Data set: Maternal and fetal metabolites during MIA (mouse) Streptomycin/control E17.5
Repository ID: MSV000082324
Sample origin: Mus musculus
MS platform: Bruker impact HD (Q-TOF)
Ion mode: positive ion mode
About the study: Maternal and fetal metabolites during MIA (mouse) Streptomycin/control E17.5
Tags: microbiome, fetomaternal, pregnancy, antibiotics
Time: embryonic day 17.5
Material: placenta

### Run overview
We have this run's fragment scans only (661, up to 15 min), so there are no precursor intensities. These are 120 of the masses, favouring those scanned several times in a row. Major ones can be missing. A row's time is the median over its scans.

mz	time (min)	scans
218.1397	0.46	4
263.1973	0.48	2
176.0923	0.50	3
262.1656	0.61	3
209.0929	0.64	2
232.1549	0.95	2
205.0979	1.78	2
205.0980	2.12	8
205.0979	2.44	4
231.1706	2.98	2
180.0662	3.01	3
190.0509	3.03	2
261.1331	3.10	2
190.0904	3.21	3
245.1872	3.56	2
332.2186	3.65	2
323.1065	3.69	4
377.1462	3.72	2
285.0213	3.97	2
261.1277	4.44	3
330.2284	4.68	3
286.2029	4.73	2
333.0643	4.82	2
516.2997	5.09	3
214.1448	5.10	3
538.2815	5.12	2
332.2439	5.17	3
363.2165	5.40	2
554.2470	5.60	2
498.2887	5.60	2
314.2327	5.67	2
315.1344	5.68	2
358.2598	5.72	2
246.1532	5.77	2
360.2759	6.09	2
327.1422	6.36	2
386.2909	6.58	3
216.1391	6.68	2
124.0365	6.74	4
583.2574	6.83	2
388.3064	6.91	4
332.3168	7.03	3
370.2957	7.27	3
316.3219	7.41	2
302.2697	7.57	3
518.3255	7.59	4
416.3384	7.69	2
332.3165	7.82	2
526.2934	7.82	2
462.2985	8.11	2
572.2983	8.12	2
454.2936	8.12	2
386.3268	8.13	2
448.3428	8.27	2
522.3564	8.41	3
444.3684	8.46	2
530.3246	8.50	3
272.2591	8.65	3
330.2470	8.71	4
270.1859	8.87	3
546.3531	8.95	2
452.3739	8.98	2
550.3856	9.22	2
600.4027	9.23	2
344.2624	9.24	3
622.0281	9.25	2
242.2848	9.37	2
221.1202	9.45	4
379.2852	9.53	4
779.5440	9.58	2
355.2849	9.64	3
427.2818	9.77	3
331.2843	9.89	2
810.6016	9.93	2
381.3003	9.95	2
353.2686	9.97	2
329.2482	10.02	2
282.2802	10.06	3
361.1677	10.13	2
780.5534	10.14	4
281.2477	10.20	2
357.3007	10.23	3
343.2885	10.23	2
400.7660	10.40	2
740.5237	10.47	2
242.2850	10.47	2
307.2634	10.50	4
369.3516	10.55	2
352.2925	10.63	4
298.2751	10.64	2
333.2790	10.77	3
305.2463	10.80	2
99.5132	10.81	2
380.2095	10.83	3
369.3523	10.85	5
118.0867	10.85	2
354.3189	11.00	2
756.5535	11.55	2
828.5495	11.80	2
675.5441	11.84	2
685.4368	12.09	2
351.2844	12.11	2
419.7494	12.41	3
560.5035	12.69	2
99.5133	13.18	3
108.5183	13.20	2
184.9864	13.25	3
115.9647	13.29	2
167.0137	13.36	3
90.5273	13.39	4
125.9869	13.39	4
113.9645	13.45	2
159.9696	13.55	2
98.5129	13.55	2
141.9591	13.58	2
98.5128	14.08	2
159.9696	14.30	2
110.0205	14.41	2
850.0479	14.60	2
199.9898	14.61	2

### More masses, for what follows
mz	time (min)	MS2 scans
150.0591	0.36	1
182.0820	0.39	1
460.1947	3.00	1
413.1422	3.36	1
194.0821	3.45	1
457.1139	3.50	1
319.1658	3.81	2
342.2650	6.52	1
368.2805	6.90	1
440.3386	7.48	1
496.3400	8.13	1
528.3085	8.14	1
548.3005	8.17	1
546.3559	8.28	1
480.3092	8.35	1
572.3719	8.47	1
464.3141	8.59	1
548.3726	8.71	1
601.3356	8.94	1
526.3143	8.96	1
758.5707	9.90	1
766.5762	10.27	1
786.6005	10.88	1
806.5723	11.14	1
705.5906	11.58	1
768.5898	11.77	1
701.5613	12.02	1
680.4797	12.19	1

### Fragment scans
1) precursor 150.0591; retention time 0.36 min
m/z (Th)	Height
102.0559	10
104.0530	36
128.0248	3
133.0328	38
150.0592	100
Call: Assigned ions: 133.0328 C5H9O2S+, 104.0530 C4H10NS+. C5H11NO2S, seen as [M+H]+; assigned to Methionine, CSCCC(N)C(=O)O. Estimated probability 0.90. Class: Carboxylic acids and derivatives.
Structure candidates for C5H11NO2S [M+H]+, most likely first:
  Methionine, CSCCC(N)C(=O)O, p=0.90
  other, p=0.10

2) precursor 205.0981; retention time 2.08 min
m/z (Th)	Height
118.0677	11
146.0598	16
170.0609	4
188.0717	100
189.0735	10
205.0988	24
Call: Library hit: Tryptophan; C11H12N2O2; [M+H]+; NC(Cc1c[nH]c2ccccc12)C(=O)O. Ambiguous: O=C(O)CNCc1c[nH]c2ccccc12 fits too.

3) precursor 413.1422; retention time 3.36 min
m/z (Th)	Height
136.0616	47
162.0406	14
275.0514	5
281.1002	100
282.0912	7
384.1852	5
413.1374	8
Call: Losses from the precursor: C5H8O4 to 281.1002. Tentatively N6-Threonylcarbamoyladenosine, CC(O)C(NC(=O)Nc1ncnc2c1ncn2C1OC(CO)C(O)C1O)C(=O)O or a related isomer (C15H20N6O8, [M+H]+). Estimated probability 0.64.
Structure candidates for C15H20N6O8 [M+H]+, most likely first:
  N6-Threonylcarbamoyladenosine, CC(O)C(NC(=O)Nc1ncnc2c1ncn2C1OC(CO)C(O)C1O)C(=O)O, p=0.45
  CC(O)C(NC(=O)Nc1ncnc2c1ncn2C1(CO)OCC(O)C1O)C(=O)O, p=0.11
  CC(O)C(NC(=O)Nc1ncnc2c1ncn2C1(O)COC(CO)C1O)C(=O)O, p=0.09
  CC(O)C(N)C(=O)OC(=O)Nc1ncnc2c1ncn2C1OC(CO)C(O)C1O, p=0.05
  other, p=0.30

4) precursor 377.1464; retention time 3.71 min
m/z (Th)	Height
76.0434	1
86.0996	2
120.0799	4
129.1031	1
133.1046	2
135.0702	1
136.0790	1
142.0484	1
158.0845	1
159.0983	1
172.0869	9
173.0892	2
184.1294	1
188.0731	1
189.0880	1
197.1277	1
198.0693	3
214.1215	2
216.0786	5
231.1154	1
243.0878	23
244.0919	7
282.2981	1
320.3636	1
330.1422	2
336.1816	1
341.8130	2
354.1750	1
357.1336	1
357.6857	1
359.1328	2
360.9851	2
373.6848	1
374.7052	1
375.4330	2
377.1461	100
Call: Tentatively Riboflavin, Cc1cc2nc3c(=O)[nH]c(=O)nc-3n(CC(O)C(O)C(O)CO)c2cc1C (C17H20N4O6, [M+H]+). This scan alone may not settle the call. Estimated probability 0.52.
Structure candidates for C17H20N4O6 [M+H]+, most likely first:
  Riboflavin, Cc1cc2nc3c(=O)[nH]c(=O)nc-3n(CC(O)C(O)C(O)CO)c2cc1C, p=0.52
  Cc1cc2nc(-c3nnco3)c(=O)n(CC(O)C(O)C(O)CO)c2cc1C, p=0.08
  Cc1cc2nc3[nH]c(=O)n(CC(O)C(O)C(O)CO)c(=O)c3nc2cc1C, p=0.06
  Cc1cccc2c1nc1c(=O)n(C)c(=O)nc-1n2CC(O)C(O)C(O)CO, p=0.05
  other, p=0.29

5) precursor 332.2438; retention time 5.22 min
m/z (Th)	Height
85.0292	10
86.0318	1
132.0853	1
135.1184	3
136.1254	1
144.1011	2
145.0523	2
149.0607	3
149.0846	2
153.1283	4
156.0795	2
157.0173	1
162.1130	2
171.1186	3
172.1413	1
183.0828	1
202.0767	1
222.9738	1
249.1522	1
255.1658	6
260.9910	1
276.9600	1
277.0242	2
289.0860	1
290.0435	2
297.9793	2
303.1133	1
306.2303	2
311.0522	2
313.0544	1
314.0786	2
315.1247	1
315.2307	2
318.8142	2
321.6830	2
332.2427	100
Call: acylcarnitine; CAR 10:0;O; C17H33NO5; [M+H]+.

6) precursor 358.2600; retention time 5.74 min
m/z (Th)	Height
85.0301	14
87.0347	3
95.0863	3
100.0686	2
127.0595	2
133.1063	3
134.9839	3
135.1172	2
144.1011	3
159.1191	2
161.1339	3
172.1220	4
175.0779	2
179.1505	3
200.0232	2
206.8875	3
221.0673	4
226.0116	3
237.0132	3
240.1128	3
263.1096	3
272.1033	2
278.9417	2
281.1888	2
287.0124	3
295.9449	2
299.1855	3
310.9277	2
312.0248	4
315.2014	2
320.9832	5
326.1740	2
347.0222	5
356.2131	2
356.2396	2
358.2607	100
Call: [M+H]+ of CAR 12:1;O, C19H35NO5 (rule-based lipid annotation). The places of the oxygens and of any double bond are not determined.

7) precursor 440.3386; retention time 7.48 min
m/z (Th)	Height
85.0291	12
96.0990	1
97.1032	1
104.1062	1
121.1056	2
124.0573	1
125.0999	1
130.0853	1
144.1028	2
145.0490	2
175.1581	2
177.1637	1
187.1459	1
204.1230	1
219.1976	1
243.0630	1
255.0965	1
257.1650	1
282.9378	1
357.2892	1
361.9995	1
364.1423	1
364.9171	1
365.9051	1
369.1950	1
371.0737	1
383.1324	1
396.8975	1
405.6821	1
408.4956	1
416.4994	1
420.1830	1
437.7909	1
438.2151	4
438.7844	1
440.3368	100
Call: Lipid: CAR 18:2;O (C25H45NO5, [M+H]+). The places of the oxygens and of any double bond are not determined.

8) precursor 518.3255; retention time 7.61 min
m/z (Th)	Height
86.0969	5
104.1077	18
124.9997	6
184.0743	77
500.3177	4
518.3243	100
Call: [M+H]+ of LPC 18:3, C26H48NO7P (rule-based lipid annotation).

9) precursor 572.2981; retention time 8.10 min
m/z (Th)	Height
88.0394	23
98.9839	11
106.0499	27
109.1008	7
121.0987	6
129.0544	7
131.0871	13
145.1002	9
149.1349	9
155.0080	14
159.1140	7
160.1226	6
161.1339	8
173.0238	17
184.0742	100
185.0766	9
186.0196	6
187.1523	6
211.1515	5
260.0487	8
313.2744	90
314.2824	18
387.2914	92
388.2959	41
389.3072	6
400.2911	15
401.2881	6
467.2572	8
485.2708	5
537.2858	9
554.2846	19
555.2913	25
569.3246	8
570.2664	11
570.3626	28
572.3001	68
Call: Assigned product ions: 387.2914 C25H39O3+, 313.2744 C19H37O3+, 184.0742 C5H15NO4P+, 106.0499 C3H8NO3+. Tentatively the lipid LPS 22:5 (C28H46NO9P, [M+H]+). Estimated probability 0.66.

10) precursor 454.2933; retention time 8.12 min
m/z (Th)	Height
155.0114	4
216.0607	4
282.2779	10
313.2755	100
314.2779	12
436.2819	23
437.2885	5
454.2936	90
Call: Lipid: LPE 16:0 (C21H44NO7P, [M+H]+).

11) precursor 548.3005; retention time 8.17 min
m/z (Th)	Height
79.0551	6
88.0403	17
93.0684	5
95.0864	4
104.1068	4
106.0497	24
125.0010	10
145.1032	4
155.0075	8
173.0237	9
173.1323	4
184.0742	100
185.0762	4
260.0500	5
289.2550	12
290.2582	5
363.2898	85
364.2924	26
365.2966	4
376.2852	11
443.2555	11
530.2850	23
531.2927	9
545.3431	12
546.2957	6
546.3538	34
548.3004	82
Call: Assigned ions: 363.2898 C23H39O3+, 184.0742 C5H15NO4P+, 106.0497 C3H8NO3+. Lipid LPS 20:3 (C26H46NO9P, [M+H]+); chains and positions are not fixed. Estimated probability 0.91.

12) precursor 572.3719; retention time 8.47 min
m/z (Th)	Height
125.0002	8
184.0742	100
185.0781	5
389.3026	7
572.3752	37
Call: Level 3: LPC 22:4 | C30H54NO7P | [M+H]+.

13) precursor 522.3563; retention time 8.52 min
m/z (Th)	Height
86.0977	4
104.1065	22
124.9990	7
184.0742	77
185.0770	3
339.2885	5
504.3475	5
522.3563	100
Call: Level 3: LPC 18:1 | C26H52NO7P | [M+H]+. The chain is known only by its carbons and double bonds.

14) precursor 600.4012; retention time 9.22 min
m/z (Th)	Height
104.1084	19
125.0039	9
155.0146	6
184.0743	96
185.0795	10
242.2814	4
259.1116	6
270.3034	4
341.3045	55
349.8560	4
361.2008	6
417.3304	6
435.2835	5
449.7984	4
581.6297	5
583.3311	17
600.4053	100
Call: Assigned ions: 341.3045 C21H41O3+, 184.0743 C5H15NO4P+. Lipid: LPC 24:4 (C32H58NO7P, [M+H]+). The chain is known only by its carbons and double bonds.

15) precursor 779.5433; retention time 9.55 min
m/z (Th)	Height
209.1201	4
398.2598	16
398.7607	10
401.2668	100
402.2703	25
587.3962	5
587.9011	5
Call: Tentatively the lipid MG 20:4 (C23H38O4, [2M+Na]+). This ion alone may not settle the call. Estimated probability 0.89.

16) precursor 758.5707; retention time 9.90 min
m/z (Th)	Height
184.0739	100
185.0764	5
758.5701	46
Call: Tentatively the lipid PC 34:2 (C42H80NO8P, [M+H]+). Estimated probability 0.54.

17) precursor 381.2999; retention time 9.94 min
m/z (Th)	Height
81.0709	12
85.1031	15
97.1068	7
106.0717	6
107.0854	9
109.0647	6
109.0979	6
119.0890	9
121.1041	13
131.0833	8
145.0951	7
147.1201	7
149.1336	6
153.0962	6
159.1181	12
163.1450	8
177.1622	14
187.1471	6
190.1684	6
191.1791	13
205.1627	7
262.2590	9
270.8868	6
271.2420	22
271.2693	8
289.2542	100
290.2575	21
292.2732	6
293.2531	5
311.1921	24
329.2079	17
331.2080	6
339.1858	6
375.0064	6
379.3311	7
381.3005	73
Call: Tentatively the lipid MG 20:3 (C23H40O4, [M+H]+). Estimated probability 0.56.

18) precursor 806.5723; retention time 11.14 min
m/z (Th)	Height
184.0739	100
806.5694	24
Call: [M+H]+ of PC 38:6, C46H80NO8P (rule-based lipid annotation).

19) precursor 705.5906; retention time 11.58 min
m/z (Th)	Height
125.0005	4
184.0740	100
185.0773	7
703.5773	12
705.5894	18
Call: Fragment formulas: 184.0740 C5H15NO4P+, 125.0005 C2H6O4P+. Level 3: SM 34:0;O2 | C39H81N2O6P | [M+H]+.

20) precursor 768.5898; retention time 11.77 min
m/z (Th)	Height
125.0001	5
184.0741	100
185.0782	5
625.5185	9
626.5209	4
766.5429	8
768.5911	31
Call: Fragments: 184.0741 C5H15NO4P+, 125.0001 C2H6O4P+. [M+H]+ of PC O-36:4, C44H82NO7P (rule-based lipid annotation). Only the total of carbons and double bonds is known.

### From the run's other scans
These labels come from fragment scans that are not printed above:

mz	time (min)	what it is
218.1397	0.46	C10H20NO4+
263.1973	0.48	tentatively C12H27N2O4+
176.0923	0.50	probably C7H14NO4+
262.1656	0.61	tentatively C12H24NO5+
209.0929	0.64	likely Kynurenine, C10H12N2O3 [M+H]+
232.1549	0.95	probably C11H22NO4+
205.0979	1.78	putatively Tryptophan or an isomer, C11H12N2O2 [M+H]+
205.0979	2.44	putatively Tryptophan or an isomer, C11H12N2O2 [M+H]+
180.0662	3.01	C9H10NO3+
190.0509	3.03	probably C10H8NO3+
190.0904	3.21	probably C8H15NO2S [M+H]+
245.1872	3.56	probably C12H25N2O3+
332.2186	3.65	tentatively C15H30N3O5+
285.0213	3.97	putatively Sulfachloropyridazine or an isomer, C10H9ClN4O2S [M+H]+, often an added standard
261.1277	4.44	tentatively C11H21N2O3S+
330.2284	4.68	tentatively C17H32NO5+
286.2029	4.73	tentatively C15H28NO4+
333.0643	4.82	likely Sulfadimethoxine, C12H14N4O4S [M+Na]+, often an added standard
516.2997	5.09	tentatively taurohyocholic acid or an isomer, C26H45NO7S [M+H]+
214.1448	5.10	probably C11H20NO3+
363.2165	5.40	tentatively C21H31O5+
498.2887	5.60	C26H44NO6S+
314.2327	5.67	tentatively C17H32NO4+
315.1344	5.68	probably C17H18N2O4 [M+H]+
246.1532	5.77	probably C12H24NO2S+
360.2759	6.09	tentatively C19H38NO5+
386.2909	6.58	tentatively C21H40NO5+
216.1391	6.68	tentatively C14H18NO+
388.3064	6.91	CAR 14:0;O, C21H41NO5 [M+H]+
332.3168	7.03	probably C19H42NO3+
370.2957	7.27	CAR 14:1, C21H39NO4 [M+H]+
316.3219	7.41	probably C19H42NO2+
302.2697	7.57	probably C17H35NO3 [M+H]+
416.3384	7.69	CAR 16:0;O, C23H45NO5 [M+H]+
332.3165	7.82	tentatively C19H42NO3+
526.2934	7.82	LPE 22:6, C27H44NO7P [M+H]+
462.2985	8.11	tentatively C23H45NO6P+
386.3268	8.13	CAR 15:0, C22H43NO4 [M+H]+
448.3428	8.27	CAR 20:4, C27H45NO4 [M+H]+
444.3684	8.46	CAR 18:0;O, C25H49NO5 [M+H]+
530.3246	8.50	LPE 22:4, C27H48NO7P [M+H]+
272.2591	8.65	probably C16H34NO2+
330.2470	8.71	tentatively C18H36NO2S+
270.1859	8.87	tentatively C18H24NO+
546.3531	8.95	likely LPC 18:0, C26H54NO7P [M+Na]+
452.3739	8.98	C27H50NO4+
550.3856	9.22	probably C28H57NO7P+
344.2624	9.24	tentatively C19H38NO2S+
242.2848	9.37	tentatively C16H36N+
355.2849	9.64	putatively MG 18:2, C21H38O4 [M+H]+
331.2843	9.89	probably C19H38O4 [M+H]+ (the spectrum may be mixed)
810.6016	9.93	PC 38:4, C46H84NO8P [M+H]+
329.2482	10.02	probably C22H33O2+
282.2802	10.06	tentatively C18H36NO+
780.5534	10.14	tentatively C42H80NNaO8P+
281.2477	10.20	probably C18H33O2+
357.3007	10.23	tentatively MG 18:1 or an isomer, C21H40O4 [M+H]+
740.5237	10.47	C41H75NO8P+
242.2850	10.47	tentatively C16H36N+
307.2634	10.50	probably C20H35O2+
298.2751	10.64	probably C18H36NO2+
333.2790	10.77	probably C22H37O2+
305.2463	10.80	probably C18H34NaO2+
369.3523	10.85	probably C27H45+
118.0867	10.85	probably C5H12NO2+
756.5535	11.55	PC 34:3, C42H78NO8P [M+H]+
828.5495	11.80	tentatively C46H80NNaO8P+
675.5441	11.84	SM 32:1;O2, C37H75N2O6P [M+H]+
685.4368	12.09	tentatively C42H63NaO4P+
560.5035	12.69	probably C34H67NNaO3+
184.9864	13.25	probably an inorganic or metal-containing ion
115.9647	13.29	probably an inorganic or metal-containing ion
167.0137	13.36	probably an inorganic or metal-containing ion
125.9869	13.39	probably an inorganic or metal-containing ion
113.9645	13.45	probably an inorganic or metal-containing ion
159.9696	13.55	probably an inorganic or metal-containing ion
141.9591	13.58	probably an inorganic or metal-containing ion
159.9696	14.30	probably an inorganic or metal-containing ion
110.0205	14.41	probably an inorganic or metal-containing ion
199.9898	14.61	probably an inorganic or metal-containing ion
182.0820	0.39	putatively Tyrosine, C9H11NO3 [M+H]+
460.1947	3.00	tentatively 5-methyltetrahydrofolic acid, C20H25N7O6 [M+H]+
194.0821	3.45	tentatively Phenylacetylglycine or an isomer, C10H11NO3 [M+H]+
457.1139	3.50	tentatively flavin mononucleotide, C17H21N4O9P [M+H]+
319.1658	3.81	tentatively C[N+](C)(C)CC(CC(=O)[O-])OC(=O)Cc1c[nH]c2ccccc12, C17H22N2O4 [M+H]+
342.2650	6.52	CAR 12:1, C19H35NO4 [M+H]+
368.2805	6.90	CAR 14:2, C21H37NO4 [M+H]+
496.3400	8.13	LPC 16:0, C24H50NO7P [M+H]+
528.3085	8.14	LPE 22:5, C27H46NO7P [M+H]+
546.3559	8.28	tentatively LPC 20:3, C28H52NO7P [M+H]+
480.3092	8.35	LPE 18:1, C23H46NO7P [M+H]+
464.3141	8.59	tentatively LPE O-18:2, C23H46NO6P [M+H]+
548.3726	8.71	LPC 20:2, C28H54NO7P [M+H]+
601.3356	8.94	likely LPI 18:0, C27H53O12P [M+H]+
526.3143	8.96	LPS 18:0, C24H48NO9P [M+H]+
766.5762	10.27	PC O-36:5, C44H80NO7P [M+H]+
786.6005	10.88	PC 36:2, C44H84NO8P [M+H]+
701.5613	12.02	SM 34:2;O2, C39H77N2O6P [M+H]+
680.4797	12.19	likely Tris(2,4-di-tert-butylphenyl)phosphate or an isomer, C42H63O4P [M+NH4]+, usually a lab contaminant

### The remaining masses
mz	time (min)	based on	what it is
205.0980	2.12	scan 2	putatively Tryptophan or an isomer, C11H12N2O2 [M+H]+
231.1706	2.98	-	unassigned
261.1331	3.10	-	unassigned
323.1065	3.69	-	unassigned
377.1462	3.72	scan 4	tentatively Riboflavin, C17H20N4O6 [M+H]+
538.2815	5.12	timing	probably [M+Na]+ of the molecule that gives 516.2997 (tentatively taurohyocholic acid or an isomer)
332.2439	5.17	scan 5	CAR 10:0;O, C17H33NO5 [M+H]+
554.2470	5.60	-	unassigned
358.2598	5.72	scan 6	CAR 12:1;O, C19H35NO5 [M+H]+
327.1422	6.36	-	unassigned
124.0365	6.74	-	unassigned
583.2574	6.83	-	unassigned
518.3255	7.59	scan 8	LPC 18:3, C26H48NO7P [M+H]+
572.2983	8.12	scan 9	tentatively LPS 22:5, C28H46NO9P [M+H]+
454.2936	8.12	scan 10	LPE 16:0, C21H44NO7P [M+H]+
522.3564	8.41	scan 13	LPC 18:1, C26H52NO7P [M+H]+
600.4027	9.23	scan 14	LPC 24:4, C32H58NO7P [M+H]+
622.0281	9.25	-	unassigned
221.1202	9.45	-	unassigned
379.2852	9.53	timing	probably [M+H]+ of the molecule that gives 779.5440 (tentatively MG 20:4)
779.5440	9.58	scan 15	tentatively MG 20:4, C23H38O4 [2M+Na]+
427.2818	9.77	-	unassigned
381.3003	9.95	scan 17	tentatively MG 20:3, C23H40O4 [M+H]+
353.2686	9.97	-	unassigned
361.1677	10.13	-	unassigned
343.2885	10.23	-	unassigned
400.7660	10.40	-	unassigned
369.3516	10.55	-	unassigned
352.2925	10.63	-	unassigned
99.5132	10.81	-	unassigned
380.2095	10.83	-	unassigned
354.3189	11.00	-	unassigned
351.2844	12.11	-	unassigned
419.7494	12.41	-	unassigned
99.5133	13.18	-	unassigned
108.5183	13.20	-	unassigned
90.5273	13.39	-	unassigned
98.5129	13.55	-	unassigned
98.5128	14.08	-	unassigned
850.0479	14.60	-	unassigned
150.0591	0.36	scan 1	Methionine, C5H11NO2S [M+H]+
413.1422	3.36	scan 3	tentatively N6-Threonylcarbamoyladenosine or an isomer, C15H20N6O8 [M+H]+
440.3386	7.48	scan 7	CAR 18:2;O, C25H45NO5 [M+H]+
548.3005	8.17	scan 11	LPS 20:3, C26H46NO9P [M+H]+
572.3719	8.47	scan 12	LPC 22:4, C30H54NO7P [M+H]+
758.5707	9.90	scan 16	tentatively PC 34:2, C42H80NO8P [M+H]+
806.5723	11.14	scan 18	PC 38:6, C46H80NO8P [M+H]+
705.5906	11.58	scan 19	SM 34:0;O2, C39H81N2O6P [M+H]+
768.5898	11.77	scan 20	PC O-36:4, C44H82NO7P [M+H]+

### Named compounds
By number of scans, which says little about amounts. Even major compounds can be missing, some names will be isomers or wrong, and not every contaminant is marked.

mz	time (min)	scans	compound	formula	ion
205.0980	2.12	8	putatively Tryptophan or an isomer	C11H12N2O2	[M+H]+
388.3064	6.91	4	CAR 14:0;O	C21H41NO5	[M+H]+
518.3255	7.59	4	LPC 18:3	C26H48NO7P	[M+H]+
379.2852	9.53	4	tentatively MG 20:4	C23H38O4	probably [M+H]+
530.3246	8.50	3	LPE 22:4	C27H48NO7P	[M+H]+
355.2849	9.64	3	putatively MG 18:2	C21H38O4	[M+H]+
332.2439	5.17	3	CAR 10:0;O	C17H33NO5	[M+H]+
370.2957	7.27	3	CAR 14:1	C21H39NO4	[M+H]+
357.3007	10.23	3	tentatively MG 18:1 or an isomer	C21H40O4	[M+H]+
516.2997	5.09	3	tentatively taurohyocholic acid or an isomer	C26H45NO7S	[M+H]+
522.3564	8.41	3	LPC 18:1	C26H52NO7P	[M+H]+
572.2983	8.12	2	tentatively LPS 22:5	C28H46NO9P	[M+H]+
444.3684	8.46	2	CAR 18:0;O	C25H49NO5	[M+H]+
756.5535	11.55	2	PC 34:3	C42H78NO8P	[M+H]+
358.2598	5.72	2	CAR 12:1;O	C19H35NO5	[M+H]+
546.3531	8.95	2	likely LPC 18:0	C26H54NO7P	[M+Na]+
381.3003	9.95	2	tentatively MG 20:3	C23H40O4	[M+H]+
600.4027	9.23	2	LPC 24:4	C32H58NO7P	[M+H]+
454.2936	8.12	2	LPE 16:0	C21H44NO7P	[M+H]+
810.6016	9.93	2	PC 38:4	C46H84NO8P	[M+H]+
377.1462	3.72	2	tentatively Riboflavin	C17H20N4O6	[M+H]+
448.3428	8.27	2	CAR 20:4	C27H45NO4	[M+H]+
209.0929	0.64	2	likely Kynurenine	C10H12N2O3	[M+H]+
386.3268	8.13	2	CAR 15:0	C22H43NO4	[M+H]+
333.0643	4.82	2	likely Sulfadimethoxine, often an added standard	C12H14N4O4S	[M+Na]+
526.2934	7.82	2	LPE 22:6	C27H44NO7P	[M+H]+
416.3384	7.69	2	CAR 16:0;O	C23H45NO5	[M+H]+
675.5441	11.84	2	SM 32:1;O2	C37H75N2O6P	[M+H]+
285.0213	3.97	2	putatively Sulfachloropyridazine or an isomer, often an added standard	C10H9ClN4O2S	[M+H]+
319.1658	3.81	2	tentatively C[N+](C)(C)CC(CC(=O)[O-])OC(=O)Cc1c[nH]c2ccccc12	C17H22N2O4	[M+H]+
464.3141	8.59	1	tentatively LPE O-18:2	C23H46NO6P	[M+H]+
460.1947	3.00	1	tentatively 5-methyltetrahydrofolic acid	C20H25N7O6	[M+H]+
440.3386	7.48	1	CAR 18:2;O	C25H45NO5	[M+H]+
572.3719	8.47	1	LPC 22:4	C30H54NO7P	[M+H]+
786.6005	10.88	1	PC 36:2	C44H84NO8P	[M+H]+
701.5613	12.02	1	SM 34:2;O2	C39H77N2O6P	[M+H]+
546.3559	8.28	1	tentatively LPC 20:3	C28H52NO7P	[M+H]+
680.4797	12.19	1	likely Tris(2,4-di-tert-butylphenyl)phosphate or an isomer, usually a lab contaminant	C42H63O4P	[M+NH4]+
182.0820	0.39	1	putatively Tyrosine	C9H11NO3	[M+H]+
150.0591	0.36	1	Methionine	C5H11NO2S	[M+H]+
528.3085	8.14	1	LPE 22:5	C27H46NO7P	[M+H]+
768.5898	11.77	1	PC O-36:4	C44H82NO7P	[M+H]+
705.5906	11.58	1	SM 34:0;O2	C39H81N2O6P	[M+H]+
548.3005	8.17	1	LPS 20:3	C26H46NO9P	[M+H]+
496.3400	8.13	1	LPC 16:0	C24H50NO7P	[M+H]+
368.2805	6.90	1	CAR 14:2	C21H37NO4	[M+H]+
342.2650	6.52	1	CAR 12:1	C19H35NO4	[M+H]+
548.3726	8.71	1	LPC 20:2	C28H54NO7P	[M+H]+
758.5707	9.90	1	tentatively PC 34:2	C42H80NO8P	[M+H]+
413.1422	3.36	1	tentatively N6-Threonylcarbamoyladenosine or an isomer	C15H20N6O8	[M+H]+
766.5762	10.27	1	PC O-36:5	C44H80NO7P	[M+H]+
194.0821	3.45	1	tentatively Phenylacetylglycine or an isomer	C10H11NO3	[M+H]+
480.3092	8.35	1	LPE 18:1	C23H46NO7P	[M+H]+
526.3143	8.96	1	LPS 18:0	C24H48NO9P	[M+H]+
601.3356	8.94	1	likely LPI 18:0	C27H53O12P	[M+H]+
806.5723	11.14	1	PC 38:6	C46H80NO8P	[M+H]+
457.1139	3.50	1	tentatively flavin mononucleotide	C17H21N4O9P	[M+H]+